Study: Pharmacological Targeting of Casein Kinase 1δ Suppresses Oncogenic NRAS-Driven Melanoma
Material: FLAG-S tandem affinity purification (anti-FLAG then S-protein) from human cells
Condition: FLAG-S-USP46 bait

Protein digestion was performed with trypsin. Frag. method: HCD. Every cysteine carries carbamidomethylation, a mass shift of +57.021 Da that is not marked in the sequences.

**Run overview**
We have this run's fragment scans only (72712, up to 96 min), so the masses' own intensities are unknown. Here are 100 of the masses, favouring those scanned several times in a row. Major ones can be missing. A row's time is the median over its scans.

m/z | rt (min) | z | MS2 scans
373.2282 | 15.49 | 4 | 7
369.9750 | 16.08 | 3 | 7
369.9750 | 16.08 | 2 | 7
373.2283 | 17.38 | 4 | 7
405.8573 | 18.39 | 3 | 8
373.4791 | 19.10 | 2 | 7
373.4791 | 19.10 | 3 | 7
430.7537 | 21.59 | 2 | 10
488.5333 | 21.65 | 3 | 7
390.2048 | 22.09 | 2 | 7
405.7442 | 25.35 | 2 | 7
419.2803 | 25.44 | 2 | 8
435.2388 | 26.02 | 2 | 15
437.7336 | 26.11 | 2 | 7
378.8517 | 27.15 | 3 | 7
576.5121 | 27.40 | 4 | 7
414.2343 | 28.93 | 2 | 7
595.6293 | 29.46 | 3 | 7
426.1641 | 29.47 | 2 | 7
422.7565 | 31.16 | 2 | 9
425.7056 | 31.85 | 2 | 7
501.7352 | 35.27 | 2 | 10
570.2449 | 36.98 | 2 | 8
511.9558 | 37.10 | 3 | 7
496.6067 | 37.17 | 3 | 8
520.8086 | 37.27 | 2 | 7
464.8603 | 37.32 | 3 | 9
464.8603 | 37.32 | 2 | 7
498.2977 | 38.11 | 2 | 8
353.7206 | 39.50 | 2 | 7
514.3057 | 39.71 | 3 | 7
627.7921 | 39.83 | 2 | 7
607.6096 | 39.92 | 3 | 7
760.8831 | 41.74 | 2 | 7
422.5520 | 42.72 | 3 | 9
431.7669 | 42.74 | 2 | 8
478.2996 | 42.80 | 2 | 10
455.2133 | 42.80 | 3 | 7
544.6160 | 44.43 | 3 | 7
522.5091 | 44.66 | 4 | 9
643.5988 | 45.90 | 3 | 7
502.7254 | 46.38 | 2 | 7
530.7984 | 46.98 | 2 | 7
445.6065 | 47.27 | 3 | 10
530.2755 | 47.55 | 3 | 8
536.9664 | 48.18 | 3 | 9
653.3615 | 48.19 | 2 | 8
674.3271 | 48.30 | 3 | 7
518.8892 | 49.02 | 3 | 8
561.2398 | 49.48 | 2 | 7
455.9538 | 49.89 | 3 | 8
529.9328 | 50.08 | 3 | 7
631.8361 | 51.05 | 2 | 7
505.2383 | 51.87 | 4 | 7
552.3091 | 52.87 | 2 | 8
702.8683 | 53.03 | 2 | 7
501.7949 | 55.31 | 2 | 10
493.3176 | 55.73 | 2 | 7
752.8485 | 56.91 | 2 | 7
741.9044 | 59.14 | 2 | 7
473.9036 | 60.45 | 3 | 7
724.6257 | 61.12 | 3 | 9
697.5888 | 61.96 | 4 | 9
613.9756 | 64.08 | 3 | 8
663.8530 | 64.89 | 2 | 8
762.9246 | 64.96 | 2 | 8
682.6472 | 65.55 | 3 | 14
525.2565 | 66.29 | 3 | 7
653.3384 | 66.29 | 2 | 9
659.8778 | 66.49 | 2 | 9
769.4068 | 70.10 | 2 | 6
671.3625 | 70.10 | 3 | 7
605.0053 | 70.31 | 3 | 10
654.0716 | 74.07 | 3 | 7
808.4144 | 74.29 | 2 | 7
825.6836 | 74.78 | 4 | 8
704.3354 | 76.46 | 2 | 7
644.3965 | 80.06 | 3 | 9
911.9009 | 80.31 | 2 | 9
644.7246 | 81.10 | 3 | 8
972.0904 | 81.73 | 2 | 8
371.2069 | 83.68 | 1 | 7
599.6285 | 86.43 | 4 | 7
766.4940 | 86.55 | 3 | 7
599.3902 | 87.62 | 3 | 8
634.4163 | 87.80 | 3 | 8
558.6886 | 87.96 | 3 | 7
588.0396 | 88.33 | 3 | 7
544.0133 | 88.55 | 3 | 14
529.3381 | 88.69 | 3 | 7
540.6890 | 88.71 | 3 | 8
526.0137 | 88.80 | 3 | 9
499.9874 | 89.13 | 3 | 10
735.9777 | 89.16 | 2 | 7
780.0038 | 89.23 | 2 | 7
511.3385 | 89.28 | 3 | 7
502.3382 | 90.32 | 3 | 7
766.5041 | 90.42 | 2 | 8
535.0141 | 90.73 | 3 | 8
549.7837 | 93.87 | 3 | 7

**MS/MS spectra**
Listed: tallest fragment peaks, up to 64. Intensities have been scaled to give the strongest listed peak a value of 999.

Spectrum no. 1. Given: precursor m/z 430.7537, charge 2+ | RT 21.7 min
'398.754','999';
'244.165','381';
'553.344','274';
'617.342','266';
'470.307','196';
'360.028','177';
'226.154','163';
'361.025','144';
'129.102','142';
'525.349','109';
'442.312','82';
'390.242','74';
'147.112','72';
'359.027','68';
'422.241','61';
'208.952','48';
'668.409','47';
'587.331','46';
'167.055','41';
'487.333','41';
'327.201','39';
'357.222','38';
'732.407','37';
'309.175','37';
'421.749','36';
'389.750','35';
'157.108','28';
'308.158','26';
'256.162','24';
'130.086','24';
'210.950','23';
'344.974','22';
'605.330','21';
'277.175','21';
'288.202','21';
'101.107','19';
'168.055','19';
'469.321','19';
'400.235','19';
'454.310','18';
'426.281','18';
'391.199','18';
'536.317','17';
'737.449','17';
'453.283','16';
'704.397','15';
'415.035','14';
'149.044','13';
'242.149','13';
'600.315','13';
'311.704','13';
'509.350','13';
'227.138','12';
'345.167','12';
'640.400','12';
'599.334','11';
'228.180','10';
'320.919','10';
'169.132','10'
Peak identities: {"147.112": "y1", "244.165": "y2", "391.199": "y3", "605.330": "y5", "704.397": "y6", "357.222": "b3", "470.307": "b4", "617.342": "b5", "309.175": "b5^2", "129.102": "y1-H2O", "130.086": "y1-NH3", "226.154": "y2-H2O", "227.138": "y2-NH3", "327.201": "y3-CH4SO", "640.400": "y6-CH4SO", "453.283": "b4-NH3", "553.344": "b5-CH4SO", "599.334": "b5-H2O", "600.315": "b5-NH3", "228.180": "a2", "442.312": "a4", "398.754": "parent-CH4SO^2", "421.749": "parent-H2O^2", "422.241": "parent-NH3^2", "101.107": "immonium K"}
Rank 1: RVTIM[Oxidation]PK
Chance of being right: 99%

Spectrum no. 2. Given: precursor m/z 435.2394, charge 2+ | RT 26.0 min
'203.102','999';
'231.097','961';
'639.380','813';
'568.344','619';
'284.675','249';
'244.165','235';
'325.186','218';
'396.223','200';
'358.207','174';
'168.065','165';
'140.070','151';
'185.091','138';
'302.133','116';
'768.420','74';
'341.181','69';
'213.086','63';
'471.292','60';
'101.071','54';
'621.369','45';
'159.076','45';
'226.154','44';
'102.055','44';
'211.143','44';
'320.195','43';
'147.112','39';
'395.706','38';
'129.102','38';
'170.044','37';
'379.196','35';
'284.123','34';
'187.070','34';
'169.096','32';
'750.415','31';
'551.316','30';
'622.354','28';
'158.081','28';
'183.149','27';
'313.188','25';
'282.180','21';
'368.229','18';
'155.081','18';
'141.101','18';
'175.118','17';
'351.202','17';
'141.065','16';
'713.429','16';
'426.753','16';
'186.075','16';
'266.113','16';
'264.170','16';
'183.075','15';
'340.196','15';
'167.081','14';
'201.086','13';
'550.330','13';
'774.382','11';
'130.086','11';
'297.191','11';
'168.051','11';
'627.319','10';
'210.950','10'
Peak identities: {"147.112": "y1", "244.165": "y2", "358.207": "y3", "471.292": "y4", "568.344": "y5", "284.675": "y5^2", "639.380": "y6", "320.195": "y6^2", "768.420": "y7", "231.097": "b2", "302.133": "b3", "129.102": "y1-H2O", "130.086": "y1-NH3", "226.154": "y2-H2O", "340.196": "y3-H2O", "341.181": "y3-NH3", "551.316": "y5-NH3", "622.354": "y6-NH3", "750.415": "y7-H2O", "213.086": "b2-H2O", "284.123": "b3-H2O", "203.102": "a2", "141.101": "int(AP-CO)", "169.096": "int(AP)", "183.075": "int(EA-H2O)", "183.149": "int(PL-CO)", "201.086": "int(EA)", "211.143": "int(PL)", "282.180": "int(APL)", "325.186": "int(PLN)", "396.223": "int(APLN)", "102.055": "immonium E"}
Rank 1: TEAPLNPK
Chance of being right: 99%

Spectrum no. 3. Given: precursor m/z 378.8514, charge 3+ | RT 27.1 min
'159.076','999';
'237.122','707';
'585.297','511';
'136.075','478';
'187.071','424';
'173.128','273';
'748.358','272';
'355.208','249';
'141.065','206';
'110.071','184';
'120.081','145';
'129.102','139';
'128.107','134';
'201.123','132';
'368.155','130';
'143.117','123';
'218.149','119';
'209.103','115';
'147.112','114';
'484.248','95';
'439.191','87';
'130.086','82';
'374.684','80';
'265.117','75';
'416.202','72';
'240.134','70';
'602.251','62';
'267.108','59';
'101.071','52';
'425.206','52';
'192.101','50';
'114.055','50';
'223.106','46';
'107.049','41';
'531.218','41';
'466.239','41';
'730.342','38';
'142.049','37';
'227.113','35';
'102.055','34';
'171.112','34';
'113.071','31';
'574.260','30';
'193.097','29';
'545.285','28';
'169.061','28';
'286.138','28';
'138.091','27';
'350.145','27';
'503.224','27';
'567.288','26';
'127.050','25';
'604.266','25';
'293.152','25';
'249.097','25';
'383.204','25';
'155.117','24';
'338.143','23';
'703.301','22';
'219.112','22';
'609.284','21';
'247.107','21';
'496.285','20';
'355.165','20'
Peak identities: {"147.112": "y1", "218.149": "y2", "355.208": "y3", "484.248": "y4", "585.297": "y5", "293.152": "y5^2", "748.358": "y6", "374.684": "y6^2", "425.206": "y7^2", "187.071": "b2", "286.138": "b3", "129.102": "y1-H2O", "130.086": "y1-NH3", "201.123": "y2-NH3", "466.239": "y4-H2O", "567.288": "y5-H2O", "730.342": "y6-H2O", "416.202": "y7-H2O^2", "169.061": "b2-H2O", "159.076": "a2", "143.117": "int(AV-CO)", "171.112": "int(AV)", "209.103": "int(HA)", "237.122": "int(TY-CO)", "247.107": "int(TY-H2O)", "249.097": "int(EH-H2O)", "265.117": "int(TY)", "267.108": "int(EH)", "338.143": "int(EHA)", "350.145": "int(TEH-H2O)", "368.155": "int(TEH)", "439.191": "int(TEHA)", "531.218": "int(YTEH)", "102.055": "immonium E", "110.071": "immonium H", "136.075": "immonium Y"}
Rank 1: DAVTYTEHAK
Chance of being right: 99%

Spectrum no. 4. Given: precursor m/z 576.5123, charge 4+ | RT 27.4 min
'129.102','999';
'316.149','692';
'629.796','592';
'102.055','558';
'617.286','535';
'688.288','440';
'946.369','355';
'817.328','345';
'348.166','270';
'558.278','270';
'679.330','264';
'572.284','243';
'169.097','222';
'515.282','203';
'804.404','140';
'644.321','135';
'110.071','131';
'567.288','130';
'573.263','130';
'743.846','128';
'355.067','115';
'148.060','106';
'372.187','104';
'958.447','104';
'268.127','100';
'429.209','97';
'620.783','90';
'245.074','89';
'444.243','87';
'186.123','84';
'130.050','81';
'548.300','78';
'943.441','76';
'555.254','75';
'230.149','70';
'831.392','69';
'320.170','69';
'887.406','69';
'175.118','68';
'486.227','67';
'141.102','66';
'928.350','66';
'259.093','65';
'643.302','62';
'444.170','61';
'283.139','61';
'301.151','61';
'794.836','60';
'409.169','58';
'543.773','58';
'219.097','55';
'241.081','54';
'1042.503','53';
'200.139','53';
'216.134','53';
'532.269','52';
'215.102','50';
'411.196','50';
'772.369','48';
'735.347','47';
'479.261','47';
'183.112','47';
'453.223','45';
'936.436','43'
Peak identities: {"148.060": "y1", "219.097": "y2", "316.149": "y3", "444.243": "y4", "515.282": "y5", "644.321": "y6", "887.406": "y9", "958.447": "y10", "543.773": "y11^2", "572.284": "y12^2", "629.796": "y13^2", "679.330": "y14^2", "453.223": "y14^3", "743.846": "y15^2", "186.123": "b2", "429.209": "b5", "486.227": "b6", "573.263": "b7", "688.288": "b8", "817.328": "b9", "409.169": "b9^2", "946.369": "b10", "794.836": "b17^2", "130.050": "y1-H2O", "169.097": "b2-NH3", "411.196": "b5-H2O", "555.254": "b7-H2O", "928.350": "b10-H2O", "200.139": "int(KA)", "215.102": "int(VD)", "241.081": "int(EE-H2O)", "245.074": "int(DE)", "259.093": "int(EE)", "301.151": "int(DGK)", "372.187": "int(DGKA)", "102.055": "immonium E"}
Rank 1: KGAGDGSDEEVDGKADGAEAKPAE
Chance of being right: 99%

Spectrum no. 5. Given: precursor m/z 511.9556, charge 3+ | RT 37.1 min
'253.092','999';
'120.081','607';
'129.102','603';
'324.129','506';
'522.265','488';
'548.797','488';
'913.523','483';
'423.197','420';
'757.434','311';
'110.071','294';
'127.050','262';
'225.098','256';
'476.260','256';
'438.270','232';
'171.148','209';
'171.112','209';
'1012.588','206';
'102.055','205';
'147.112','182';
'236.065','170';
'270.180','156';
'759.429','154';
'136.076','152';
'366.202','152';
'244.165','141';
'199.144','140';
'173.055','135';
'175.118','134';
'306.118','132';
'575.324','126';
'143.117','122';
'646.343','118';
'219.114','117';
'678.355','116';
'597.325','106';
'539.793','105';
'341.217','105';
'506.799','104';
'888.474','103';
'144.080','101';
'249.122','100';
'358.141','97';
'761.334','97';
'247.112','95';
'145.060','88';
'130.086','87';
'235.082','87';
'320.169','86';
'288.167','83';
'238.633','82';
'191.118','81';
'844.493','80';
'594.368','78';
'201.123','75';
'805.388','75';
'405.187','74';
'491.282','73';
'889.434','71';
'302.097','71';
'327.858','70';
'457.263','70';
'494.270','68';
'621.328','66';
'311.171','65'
Peak identities: {"147.112": "y1", "244.165": "y2", "341.217": "y3", "171.112": "y3^2", "438.270": "y4", "594.368": "y5", "757.434": "y6", "913.523": "y8", "457.263": "y8^2", "1012.588": "y9", "506.799": "y9^2", "253.092": "b2", "127.050": "b2^2", "324.129": "b3", "423.197": "b4", "522.265": "b5", "621.328": "b6", "311.171": "b6^2", "678.355": "b7", "548.797": "b10^2", "597.325": "b11^2", "129.102": "y1-H2O", "130.086": "y1-NH3", "235.082": "b2-H2O", "306.118": "b3-H2O", "405.187": "b4-H2O", "539.793": "b10-H2O^2", "225.098": "a2", "494.270": "a5", "171.148": "int(VV-CO)", "199.144": "int(VV)", "270.180": "int(AVV)", "320.169": "int(YR)", "476.260": "int(GVYR)", "110.071": "immonium H", "136.076": "immonium Y"}
Rank 1: DHAVVVGVYRPPPK
Chance of being right: 99%

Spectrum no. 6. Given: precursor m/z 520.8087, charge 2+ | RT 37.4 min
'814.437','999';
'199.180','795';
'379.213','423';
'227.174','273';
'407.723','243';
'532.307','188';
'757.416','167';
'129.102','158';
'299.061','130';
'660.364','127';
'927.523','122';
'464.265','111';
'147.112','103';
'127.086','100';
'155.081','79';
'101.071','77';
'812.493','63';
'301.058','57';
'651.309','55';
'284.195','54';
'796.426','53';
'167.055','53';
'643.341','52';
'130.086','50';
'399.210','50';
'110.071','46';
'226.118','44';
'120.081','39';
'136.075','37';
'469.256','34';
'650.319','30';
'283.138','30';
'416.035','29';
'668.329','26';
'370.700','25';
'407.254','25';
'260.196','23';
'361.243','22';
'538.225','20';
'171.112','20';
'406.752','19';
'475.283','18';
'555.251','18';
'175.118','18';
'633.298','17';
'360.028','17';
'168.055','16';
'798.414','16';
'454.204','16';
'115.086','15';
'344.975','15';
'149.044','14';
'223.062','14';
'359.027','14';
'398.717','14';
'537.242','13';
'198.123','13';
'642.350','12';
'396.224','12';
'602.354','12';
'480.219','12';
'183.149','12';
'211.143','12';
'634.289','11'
Peak identities: {"147.112": "y1", "260.196": "y2", "361.243": "y3", "475.283": "y4", "532.307": "y5", "660.364": "y6", "757.416": "y7", "379.213": "y7^2", "814.437": "y8", "407.723": "y8^2", "927.523": "y9", "464.265": "y9^2", "227.174": "b2", "284.195": "b3", "129.102": "y1-H2O", "130.086": "y1-NH3", "642.350": "y6-H2O", "643.341": "y6-NH3", "370.700": "y7-NH3^2", "796.426": "y8-H2O", "398.717": "y8-H2O^2", "399.210": "y8-NH3^2", "199.180": "a2", "127.086": "int(GP-CO)", "155.081": "int(GP)", "171.112": "int(LG)", "198.123": "int(PQ-CO)", "226.118": "int(PQ)", "283.138": "int(GPQ)", "396.224": "int(LGPQ)", "101.071": "immonium Q"}
Rank 1: ILGPQGNTIK
Chance of being right: 99%

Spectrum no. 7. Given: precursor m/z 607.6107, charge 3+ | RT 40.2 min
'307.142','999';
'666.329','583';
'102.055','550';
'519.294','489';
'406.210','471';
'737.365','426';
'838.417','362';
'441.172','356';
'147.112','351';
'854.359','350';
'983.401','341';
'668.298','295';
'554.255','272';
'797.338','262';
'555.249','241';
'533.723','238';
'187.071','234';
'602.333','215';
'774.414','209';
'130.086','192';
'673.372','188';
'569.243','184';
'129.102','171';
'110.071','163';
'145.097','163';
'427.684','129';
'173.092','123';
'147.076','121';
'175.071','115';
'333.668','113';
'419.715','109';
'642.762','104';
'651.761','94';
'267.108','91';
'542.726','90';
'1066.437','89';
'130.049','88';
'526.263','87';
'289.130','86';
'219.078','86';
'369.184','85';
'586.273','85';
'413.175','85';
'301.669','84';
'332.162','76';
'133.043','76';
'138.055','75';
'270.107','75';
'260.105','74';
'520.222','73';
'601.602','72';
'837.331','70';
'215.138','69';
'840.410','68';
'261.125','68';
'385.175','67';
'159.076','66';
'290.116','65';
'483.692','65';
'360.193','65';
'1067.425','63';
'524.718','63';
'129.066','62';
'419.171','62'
Peak identities: {"147.112": "y1", "307.142": "y2", "406.210": "y3", "519.294": "y4", "666.329": "y5", "333.668": "y5^2", "737.365": "y6", "369.184": "y6^2", "838.417": "y7", "419.715": "y7^2", "175.071": "b2", "441.172": "b4", "554.255": "b5", "668.298": "b6", "797.338": "b7", "854.359": "b8", "427.684": "b8^2", "983.401": "b9", "542.726": "b10^2", "651.761": "b12^2", "129.102": "y1-H2O", "130.086": "y1-NH3", "289.130": "y2-H2O", "290.116": "y2-NH3", "602.333": "y5-CH4SO", "301.669": "y5-CH4SO^2", "673.372": "y6-CH4SO", "774.414": "y7-CH4SO", "837.331": "b8-NH3", "419.171": "b8-NH3^2", "483.692": "b9-NH3^2", "1066.437": "b10-H2O", "1067.425": "b10-NH3", "533.723": "b10-H2O^2", "569.243": "b11-H2O^2", "642.762": "b12-H2O^2", "147.076": "a2", "413.175": "a4", "526.263": "a5", "586.273": "parent-CH4SO^3", "601.602": "parent-H2O^3", "145.097": "int(TA-CO)", "159.076": "int(EG-CO)", "173.092": "int(TA)", "187.071": "int(EG)", "219.078": "int(AM[Oxidation])", "260.105": "int(VC)", "261.125": "int(M[Oxidation]L)", "267.108": "int(EH)", "332.162": "int(AM[Oxidation]L)", "360.193": "int(M[Oxidation]LV)", "520.222": "int(M[Oxidation]LVC)", "102.055": "immonium E", "110.071": "immonium H", "133.043": "immonium C(cam)"}
Rank 1: SSEHINEGETAM[Oxidation]LVCK
Chance of being right: 99%

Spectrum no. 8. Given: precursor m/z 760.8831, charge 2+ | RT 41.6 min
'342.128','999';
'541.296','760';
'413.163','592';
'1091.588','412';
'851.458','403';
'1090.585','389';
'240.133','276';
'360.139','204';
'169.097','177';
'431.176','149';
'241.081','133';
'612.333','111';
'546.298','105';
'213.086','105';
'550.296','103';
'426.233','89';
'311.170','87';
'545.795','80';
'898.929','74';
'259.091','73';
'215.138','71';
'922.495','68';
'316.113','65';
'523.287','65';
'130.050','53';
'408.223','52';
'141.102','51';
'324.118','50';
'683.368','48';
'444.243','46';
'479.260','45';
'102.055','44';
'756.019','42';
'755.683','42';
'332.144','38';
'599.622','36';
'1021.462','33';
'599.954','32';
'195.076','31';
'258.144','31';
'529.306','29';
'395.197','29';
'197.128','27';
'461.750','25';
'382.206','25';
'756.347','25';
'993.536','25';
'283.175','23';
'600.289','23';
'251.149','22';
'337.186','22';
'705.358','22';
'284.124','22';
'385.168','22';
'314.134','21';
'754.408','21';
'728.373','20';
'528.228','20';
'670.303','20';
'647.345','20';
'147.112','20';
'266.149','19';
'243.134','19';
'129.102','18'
Peak identities: {"147.112": "y1", "444.243": "y4", "541.296": "y5", "612.333": "y6", "683.368": "y7", "754.408": "y8", "851.458": "y9", "426.233": "y9^2", "922.495": "y10", "461.750": "y10^2", "993.536": "y11", "1090.585": "y12", "545.795": "y12^2", "130.050": "b1", "259.091": "b2", "360.139": "b3", "431.176": "b4", "528.228": "b5", "670.303": "b7", "129.102": "y1-H2O", "258.144": "y2-H2O", "523.287": "y5-H2O", "241.081": "b2-H2O", "342.128": "b3-H2O", "413.163": "b4-H2O", "102.055": "a1", "332.144": "a3", "141.102": "int(AP-CO)", "169.097": "int(AP)", "240.133": "int(APA)", "266.149": "int(APP)", "311.170": "int(APAA)", "337.186": "int(PAAP)", "408.223": "int(PAAPA)", "479.260": "int(PAAPAA)", "546.298": "y12^2 iso1", "1091.588": "y12 iso1"}
Rank 1: [Acetyl]-SETAPAAPAAAPPAEK
Chance of being right: 90%

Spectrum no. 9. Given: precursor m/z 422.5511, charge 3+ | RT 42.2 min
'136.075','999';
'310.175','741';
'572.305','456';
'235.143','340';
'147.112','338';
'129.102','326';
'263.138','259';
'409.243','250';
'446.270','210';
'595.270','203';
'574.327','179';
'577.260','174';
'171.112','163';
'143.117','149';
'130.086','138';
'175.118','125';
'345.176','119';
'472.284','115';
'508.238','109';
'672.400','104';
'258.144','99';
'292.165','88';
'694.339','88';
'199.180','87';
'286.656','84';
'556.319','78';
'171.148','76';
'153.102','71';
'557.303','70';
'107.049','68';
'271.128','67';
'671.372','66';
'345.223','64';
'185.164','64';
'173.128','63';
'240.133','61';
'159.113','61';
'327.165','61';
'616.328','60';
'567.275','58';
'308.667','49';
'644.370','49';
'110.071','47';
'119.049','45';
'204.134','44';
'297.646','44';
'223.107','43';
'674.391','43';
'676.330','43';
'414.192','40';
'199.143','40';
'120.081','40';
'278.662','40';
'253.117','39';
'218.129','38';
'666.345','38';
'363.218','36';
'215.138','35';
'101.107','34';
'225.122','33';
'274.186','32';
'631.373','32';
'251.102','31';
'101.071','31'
Peak identities: {"147.112": "y1", "310.175": "y2", "409.243": "y3", "572.305": "y4", "286.656": "y4^2", "671.372": "y5", "258.144": "b2", "345.176": "b3", "508.238": "b4", "595.270": "b5", "694.339": "b6", "129.102": "y1-H2O", "130.086": "y1-NH3", "292.165": "y2-H2O", "240.133": "b2-H2O", "327.165": "b3-H2O", "577.260": "b5-H2O", "676.330": "b6-H2O", "101.107": "a1", "567.275": "a5", "666.345": "a6", "223.107": "int(SY-CO)", "235.143": "int(VY-CO)", "251.102": "int(SY)", "263.138": "int(VY)", "136.075": "immonium Y"}
Rank 1: KESYSVYVYK
Chance of being right: 99%

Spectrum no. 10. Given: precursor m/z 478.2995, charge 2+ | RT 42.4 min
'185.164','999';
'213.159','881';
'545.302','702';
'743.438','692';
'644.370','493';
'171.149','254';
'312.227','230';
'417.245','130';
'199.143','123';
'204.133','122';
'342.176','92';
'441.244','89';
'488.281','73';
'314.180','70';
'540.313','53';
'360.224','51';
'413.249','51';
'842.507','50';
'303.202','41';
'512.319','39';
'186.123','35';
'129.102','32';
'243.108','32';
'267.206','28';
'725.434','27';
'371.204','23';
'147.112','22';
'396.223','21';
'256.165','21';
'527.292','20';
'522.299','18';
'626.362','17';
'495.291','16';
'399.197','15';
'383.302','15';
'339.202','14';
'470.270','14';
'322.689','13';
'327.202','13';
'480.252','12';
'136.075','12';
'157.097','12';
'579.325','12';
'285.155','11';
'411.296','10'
Peak identities: {"147.112": "y1", "204.133": "y2", "303.202": "y3", "360.224": "y4", "417.245": "y5", "488.281": "y6", "545.302": "y7", "644.370": "y8", "322.689": "y8^2", "743.438": "y9", "842.507": "y10", "213.159": "b2", "312.227": "b3", "411.296": "b4", "129.102": "y1-H2O", "186.123": "y2-H2O", "185.164": "a2", "383.302": "a4", "157.097": "int(VG)", "171.149": "int(VV-CO)", "199.143": "int(VV)", "243.108": "int(GAGG)", "256.165": "int(VVG)", "285.155": "int(VGAG)", "327.202": "int(VVGA)"}
Rank 1: LVVVGAGGVGK
Chance of being right: 99%

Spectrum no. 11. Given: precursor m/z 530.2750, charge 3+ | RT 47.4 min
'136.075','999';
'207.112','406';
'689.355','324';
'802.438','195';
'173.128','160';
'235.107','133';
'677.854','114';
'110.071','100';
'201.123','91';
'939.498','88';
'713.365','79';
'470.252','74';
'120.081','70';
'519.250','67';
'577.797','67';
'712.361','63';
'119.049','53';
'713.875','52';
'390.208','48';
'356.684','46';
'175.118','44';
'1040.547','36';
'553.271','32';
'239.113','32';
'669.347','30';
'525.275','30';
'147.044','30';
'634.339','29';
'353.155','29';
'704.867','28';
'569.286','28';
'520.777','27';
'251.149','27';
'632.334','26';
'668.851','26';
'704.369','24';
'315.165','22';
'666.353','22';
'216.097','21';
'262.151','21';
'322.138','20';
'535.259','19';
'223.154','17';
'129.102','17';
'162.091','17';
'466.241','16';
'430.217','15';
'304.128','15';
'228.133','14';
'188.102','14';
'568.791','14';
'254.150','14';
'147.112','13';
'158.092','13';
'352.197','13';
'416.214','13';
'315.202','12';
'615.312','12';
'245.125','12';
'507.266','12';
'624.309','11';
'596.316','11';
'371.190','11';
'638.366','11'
Peak identities: {"175.118": "y1", "262.151": "y2", "390.208": "y3", "519.250": "y4", "632.334": "y5", "689.355": "y6", "802.438": "y7", "939.498": "y8", "470.252": "y8^2", "1040.547": "y9", "520.777": "y9^2", "577.797": "y10^2", "634.339": "y11^2", "677.854": "y12^2", "235.107": "b2", "322.138": "b3", "158.092": "y1-NH3", "245.125": "y2-NH3", "615.312": "y5-NH3", "568.791": "y10-H2O^2", "569.286": "y10-NH3^2", "668.851": "y12-H2O^2", "669.347": "y12-NH3^2", "704.369": "y13-H2O^2", "304.128": "b3-H2O", "207.112": "a2", "173.128": "int(SI-CO)", "188.102": "int(NT-CO)", "201.123": "int(SI)", "216.097": "int(NT)", "223.154": "int(HL-CO)", "228.133": "int(IN)", "239.113": "int(TH)", "251.149": "int(HL)", "315.165": "int(SIN)", "352.197": "int(THL)", "353.155": "int(NTH)", "371.190": "int(IEQ)", "416.214": "int(SINT)", "466.241": "int(INTH)", "110.071": "immonium H", "136.075": "immonium Y", "704.867": "y13-H2O^2 iso1"}
Rank 1: YASINTHLGIEQSR
Chance of being right: 99%

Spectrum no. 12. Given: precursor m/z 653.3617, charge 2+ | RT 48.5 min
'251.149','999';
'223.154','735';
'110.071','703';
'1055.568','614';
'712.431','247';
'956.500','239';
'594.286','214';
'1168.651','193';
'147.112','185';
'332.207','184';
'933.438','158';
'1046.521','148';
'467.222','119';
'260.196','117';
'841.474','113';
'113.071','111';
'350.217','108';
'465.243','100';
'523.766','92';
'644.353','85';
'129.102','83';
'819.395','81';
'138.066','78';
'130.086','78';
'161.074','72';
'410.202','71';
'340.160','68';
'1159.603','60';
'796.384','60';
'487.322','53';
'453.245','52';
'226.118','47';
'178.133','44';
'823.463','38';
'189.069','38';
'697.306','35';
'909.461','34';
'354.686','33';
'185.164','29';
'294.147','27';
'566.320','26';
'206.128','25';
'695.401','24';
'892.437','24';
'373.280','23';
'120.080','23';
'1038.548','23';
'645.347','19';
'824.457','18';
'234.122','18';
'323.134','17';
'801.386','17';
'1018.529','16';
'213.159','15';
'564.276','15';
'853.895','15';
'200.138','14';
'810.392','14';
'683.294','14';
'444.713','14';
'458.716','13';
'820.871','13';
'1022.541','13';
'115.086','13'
Peak identities: {"147.112": "y1", "260.196": "y2", "373.280": "y3", "487.322": "y4", "712.431": "y6", "841.474": "y7", "956.500": "y8", "1055.568": "y9", "1168.651": "y10", "251.149": "b2", "350.217": "b3", "465.243": "b4", "594.286": "b5", "819.395": "b7", "410.202": "b7^2", "933.438": "b8", "467.222": "b8^2", "1046.521": "b9", "523.766": "b9^2", "1159.603": "b10", "129.102": "y1-H2O", "130.086": "y1-NH3", "695.401": "y6-NH3", "823.463": "y7-H2O", "1038.548": "y9-NH3", "332.207": "b3-H2O", "801.386": "b7-H2O", "223.154": "a2", "1018.529": "a9", "644.353": "parent-H2O^2", "185.164": "int(LV-CO)", "213.159": "int(LV)", "226.118": "int(PQ)", "340.160": "int(PQN)", "453.245": "int(PQNL)", "110.071": "immonium H"}
Rank 1: HLVDEPQNLIK
Chance of being right: 99%

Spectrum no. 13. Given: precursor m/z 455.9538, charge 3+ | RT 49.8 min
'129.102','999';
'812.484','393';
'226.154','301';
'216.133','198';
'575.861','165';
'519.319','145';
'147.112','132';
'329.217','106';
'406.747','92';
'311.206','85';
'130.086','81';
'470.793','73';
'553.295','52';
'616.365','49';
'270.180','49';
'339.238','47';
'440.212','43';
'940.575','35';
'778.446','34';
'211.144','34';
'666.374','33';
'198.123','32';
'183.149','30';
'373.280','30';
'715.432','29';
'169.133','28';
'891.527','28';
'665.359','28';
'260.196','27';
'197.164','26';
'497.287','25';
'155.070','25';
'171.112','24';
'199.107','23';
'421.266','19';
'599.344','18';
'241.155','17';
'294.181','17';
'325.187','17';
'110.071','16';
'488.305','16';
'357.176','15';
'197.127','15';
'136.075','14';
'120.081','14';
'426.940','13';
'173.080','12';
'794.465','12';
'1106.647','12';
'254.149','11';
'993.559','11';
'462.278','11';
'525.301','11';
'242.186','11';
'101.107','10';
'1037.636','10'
Peak identities: {"147.112": "y1", "260.196": "y2", "373.280": "y3", "488.305": "y4", "616.365": "y5", "715.432": "y6", "812.484": "y7", "406.747": "y7^2", "940.575": "y8", "470.793": "y8^2", "1037.636": "y9", "519.319": "y9^2", "575.861": "y10^2", "426.940": "y11^3", "216.133": "b2", "329.217": "b3", "497.287": "b9^2", "1106.647": "b10", "129.102": "y1-H2O", "130.086": "y1-NH3", "242.186": "y2-H2O", "599.344": "y5-NH3", "462.278": "y8-NH3^2", "198.123": "b2-H2O", "199.107": "b2-NH3", "311.206": "b3-H2O", "169.133": "int(PV-CO)", "183.149": "int(LP-CO)", "197.127": "int(PV)", "211.144": "int(LP)", "226.154": "int(PK)", "325.187": "int(PVQ)", "339.238": "int(KLP)", "357.176": "int(QDL)", "440.212": "int(PVQD)", "553.295": "int(PVQDL)", "665.359": "int(PKPVQD)", "101.107": "immonium K"}
Rank 1: SKLPKPVQDLIK
Chance of being right: 99%

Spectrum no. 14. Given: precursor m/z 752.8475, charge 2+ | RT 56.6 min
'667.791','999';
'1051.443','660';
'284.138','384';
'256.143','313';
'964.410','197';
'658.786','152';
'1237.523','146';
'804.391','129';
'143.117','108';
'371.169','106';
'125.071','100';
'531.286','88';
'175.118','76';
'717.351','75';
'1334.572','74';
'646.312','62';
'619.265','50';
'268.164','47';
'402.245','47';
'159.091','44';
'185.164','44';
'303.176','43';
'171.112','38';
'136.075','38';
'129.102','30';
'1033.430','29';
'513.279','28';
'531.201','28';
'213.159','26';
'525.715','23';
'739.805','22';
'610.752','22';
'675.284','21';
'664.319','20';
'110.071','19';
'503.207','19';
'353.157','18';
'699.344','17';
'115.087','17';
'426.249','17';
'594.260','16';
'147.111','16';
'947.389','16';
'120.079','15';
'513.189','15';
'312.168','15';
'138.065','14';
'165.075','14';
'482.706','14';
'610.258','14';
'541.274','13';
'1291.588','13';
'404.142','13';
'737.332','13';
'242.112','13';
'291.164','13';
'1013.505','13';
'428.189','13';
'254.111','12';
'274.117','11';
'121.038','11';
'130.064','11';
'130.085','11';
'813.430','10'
Peak identities: {"175.118": "y1", "303.176": "y2", "402.245": "y3", "531.286": "y4", "646.312": "y5", "717.351": "y6", "964.410": "y8", "482.706": "y8^2", "1051.443": "y9", "1237.523": "y10", "619.265": "y10^2", "1334.572": "y11", "667.791": "y11^2", "171.112": "b2", "268.164": "b3", "541.274": "b5", "513.279": "y4-H2O", "699.344": "y6-H2O", "947.389": "y8-NH3", "1033.430": "y9-H2O", "610.258": "y10-H2O^2", "610.752": "y10-NH3^2", "658.786": "y11-H2O^2", "143.117": "a2", "256.143": "int(PW-CO)", "274.117": "int(WS)", "284.138": "int(PW)", "353.157": "int(PWS-H2O)", "371.169": "int(PWS)", "531.201": "int(PWSC)", "159.091": "immonium W"}
Rank 1: GLPWSCSADEVQR
Chance of being right: 99%

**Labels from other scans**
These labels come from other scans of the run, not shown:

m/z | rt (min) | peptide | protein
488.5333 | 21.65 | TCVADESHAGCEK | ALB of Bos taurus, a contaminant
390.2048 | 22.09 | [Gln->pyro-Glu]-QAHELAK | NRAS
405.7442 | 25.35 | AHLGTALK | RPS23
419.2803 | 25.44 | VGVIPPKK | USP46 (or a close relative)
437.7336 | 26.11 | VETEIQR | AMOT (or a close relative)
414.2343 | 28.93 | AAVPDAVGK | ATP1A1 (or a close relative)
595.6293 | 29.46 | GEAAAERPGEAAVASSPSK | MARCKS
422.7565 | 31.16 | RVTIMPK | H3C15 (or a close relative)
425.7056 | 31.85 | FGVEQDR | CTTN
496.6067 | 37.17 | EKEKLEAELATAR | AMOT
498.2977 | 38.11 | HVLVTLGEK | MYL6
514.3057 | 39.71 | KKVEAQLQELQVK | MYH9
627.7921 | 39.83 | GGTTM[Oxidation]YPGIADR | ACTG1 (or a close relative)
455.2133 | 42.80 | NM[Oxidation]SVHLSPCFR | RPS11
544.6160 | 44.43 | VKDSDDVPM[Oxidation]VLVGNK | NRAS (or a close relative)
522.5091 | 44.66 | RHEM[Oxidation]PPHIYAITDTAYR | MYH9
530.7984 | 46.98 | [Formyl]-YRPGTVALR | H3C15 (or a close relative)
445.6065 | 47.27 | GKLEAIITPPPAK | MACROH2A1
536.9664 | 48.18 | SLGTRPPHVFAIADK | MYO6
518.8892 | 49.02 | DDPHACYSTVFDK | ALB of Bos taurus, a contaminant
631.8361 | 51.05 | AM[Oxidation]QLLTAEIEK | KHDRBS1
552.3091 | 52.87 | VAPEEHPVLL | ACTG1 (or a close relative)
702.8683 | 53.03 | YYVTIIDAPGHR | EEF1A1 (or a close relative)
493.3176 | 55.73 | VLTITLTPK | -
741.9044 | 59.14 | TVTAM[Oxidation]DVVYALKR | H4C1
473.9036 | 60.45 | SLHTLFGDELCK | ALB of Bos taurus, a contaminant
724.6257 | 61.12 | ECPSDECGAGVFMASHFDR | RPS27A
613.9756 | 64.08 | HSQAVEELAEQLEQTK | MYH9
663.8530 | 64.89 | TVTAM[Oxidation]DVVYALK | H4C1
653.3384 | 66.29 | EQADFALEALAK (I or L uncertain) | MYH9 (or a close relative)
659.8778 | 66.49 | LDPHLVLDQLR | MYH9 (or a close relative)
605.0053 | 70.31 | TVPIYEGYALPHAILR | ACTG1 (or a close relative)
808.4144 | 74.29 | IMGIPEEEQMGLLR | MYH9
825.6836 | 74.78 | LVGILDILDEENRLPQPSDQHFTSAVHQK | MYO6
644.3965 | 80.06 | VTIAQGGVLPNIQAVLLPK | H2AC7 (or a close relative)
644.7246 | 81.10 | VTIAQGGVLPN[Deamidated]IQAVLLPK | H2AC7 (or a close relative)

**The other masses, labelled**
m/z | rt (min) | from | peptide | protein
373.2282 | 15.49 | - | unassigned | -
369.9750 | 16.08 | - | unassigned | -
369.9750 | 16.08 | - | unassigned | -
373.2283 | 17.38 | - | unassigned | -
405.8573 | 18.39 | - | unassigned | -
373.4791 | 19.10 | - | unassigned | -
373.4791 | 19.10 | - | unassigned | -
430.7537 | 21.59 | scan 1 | RVTIM[Oxidation]PK | H3C15 (or a close relative)
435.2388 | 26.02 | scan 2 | TEAPLNPK | ACTG1 (or a close relative)
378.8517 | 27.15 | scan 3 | DAVTYTEHAK | H4C1
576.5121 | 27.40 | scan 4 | KGAGDGSDEEVDGKADGAEAKPAE | MYH9
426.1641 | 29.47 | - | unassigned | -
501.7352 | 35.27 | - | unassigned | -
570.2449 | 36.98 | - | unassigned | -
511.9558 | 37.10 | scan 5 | DHAVVVGVYRPPPK | FBL
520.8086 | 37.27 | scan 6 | ILGPQGNTIK | KHDRBS1
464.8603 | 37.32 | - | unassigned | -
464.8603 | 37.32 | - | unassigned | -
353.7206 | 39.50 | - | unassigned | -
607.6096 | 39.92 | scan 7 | SSEHINEGETAM[Oxidation]LVCK | BSG
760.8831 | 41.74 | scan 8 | [Acetyl]-SETAPAAPAAAPPAEK | H1-2
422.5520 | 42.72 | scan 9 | KESYSVYVYK | H2BC5 (or a close relative)
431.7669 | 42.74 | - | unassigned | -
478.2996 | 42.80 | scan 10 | LVVVGAGGVGK | NRAS (or a close relative)
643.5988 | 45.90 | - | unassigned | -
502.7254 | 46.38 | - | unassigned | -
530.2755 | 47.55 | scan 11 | YASINTHLGIEQSR | CSNK1D (or a close relative)
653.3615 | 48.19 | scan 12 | HLVDEPQNLIK | ALB of Bos taurus, a contaminant
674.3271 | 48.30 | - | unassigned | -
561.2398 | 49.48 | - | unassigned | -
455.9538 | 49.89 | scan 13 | SKLPKPVQDLIK | PARP1
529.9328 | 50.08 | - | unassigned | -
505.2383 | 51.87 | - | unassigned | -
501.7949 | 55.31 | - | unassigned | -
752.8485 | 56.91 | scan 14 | GLPWSCSADEVQR | HNRNPH1
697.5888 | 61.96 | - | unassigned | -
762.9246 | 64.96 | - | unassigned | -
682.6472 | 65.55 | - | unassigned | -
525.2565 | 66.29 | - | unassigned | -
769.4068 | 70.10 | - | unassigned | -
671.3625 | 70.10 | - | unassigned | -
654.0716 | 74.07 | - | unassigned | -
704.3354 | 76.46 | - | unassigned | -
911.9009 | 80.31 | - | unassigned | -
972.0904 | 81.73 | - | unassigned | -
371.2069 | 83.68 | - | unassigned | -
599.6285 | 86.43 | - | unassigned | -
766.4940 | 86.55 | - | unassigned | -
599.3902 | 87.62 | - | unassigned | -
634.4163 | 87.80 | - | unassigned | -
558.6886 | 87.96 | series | probably a PEG-type polymer or detergent, in a series with steps of C2H4O | -
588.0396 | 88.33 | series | probably a PEG-type polymer or detergent, in a series with steps of C2H4O | -
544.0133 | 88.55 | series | probably a PEG-type polymer or detergent, in a series with steps of C2H4O | -
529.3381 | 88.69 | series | probably a PEG-type polymer or detergent, in a series with steps of C2H4O | -
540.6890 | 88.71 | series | probably a PEG-type polymer or detergent, in a series with steps of C2H4O | -
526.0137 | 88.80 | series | probably a PEG-type polymer or detergent, in a series with steps of C2H4O | -
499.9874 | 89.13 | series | probably a PEG-type polymer or detergent, in a series with steps of C2H4O | -
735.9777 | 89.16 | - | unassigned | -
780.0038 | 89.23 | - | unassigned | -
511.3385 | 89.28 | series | probably a PEG-type polymer or detergent, in a series with steps of C2H4O | -
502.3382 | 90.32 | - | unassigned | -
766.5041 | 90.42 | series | probably a PEG-type polymer or detergent, in a series with steps of C2H4O | -
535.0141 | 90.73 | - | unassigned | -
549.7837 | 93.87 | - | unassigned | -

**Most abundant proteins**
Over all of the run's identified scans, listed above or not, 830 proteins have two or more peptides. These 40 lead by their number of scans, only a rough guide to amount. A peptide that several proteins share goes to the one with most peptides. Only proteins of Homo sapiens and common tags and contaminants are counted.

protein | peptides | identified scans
Actin, cytoplasmic 2 (ACTG1, P63261) | 149 | 995
Myosin-9 (MYH9, P35579) | 254 | 903
Albumin (ALB, P02769, Bos taurus), a common contaminant | 142 | 648
Myosin-10 (MYH10, P35580) | 127 | 381
Unconventional myosin-VI (MYO6, Q9UM54) | 106 | 290
Ubiquitin carboxyl-terminal hydrolase 46 (USP46, P62068) | 82 | 270
Poly [ADP-ribose] polymerase 1 (PARP1, P09874) | 79 | 256
Alpha-actinin-4 (ACTN4, O43707) | 81 | 221
Angiomotin (AMOT, Q4VCS5) | 74 | 200
GTPase NRas (NRAS, P01111) | 44 | 185
Unconventional myosin-Id (MYO1D, O94832) | 75 | 183
Histone H4 (H4C1, P62805) | 25 | 173
Histone H2A type 1-D (H2AC7, P20671) (or a close relative) | 36 | 172
Sodium/potassium-transporting ATPase subunit alpha-1 (ATP1A1, P05023) | 64 | 167
Unconventional myosin-Ib (MYO1B, O43795) | 74 | 165
Histone H2B type 1-D (H2BC5, P58876) (or a close relative) | 20 | 157
Drebrin (DBN1, Q16643) | 49 | 138
Unconventional myosin-Ic (MYO1C, O00159) | 66 | 136
Heterogeneous nuclear ribonucleoprotein F (HNRNPF, P52597) | 39 | 111
ATP-dependent RNA helicase DDX3X (DDX3X, O00571) | 46 | 107
Spectrin alpha chain, non-erythrocytic 1 (SPTAN1, Q13813) | 65 | 104
Casein kinase I isoform delta (CSNK1D, P48730) | 36 | 101
Src substrate cortactin (CTTN, Q14247) | 33 | 100
Aurora kinase A (AURKA, O14965) | 36 | 97
Keratin, type II cytoskeletal 1 (KRT1, P04264), a common contaminant | 35 | 96
Unconventional myosin-XVIIIa (MYO18A, Q92614) | 59 | 95
Transferrin receptor protein 1 (TFRC, P02786) | 40 | 95
Unconventional myosin-Va (MYO5A, Q9Y4I1) | 63 | 93
Elongation factor 1-alpha 1 (EEF1A1, P68104) (or a close relative) | 34 | 93
DNA topoisomerase 2-alpha (TOP2A, P11388) | 54 | 88
KH domain-containing, RNA-binding, signal transduction-associated protein 1 (KHDRBS1, Q07666) | 33 | 84
Spectrin beta chain, non-erythrocytic 1 (SPTBN1, Q01082) | 63 | 82
Cation-independent mannose-6-phosphate receptor (IGF2R, P11717) | 60 | 81
Heterogeneous nuclear ribonucleoprotein H (HNRNPH1, P31943) | 20 | 76
Vimentin (VIM, P08670) | 35 | 75
Amino acid transporter heavy chain SLC3A2 (SLC3A2, P08195) | 33 | 70
Myosin-14 (MYH14, Q7Z406) | 51 | 65
Basigin (BSG, P35613) | 17 | 65
Calmodulin-1 (CALM1, P0DP23) | 14 | 63
Ubiquitin-ribosomal protein eS31 fusion protein (RPS27A, P62979) | 11 | 62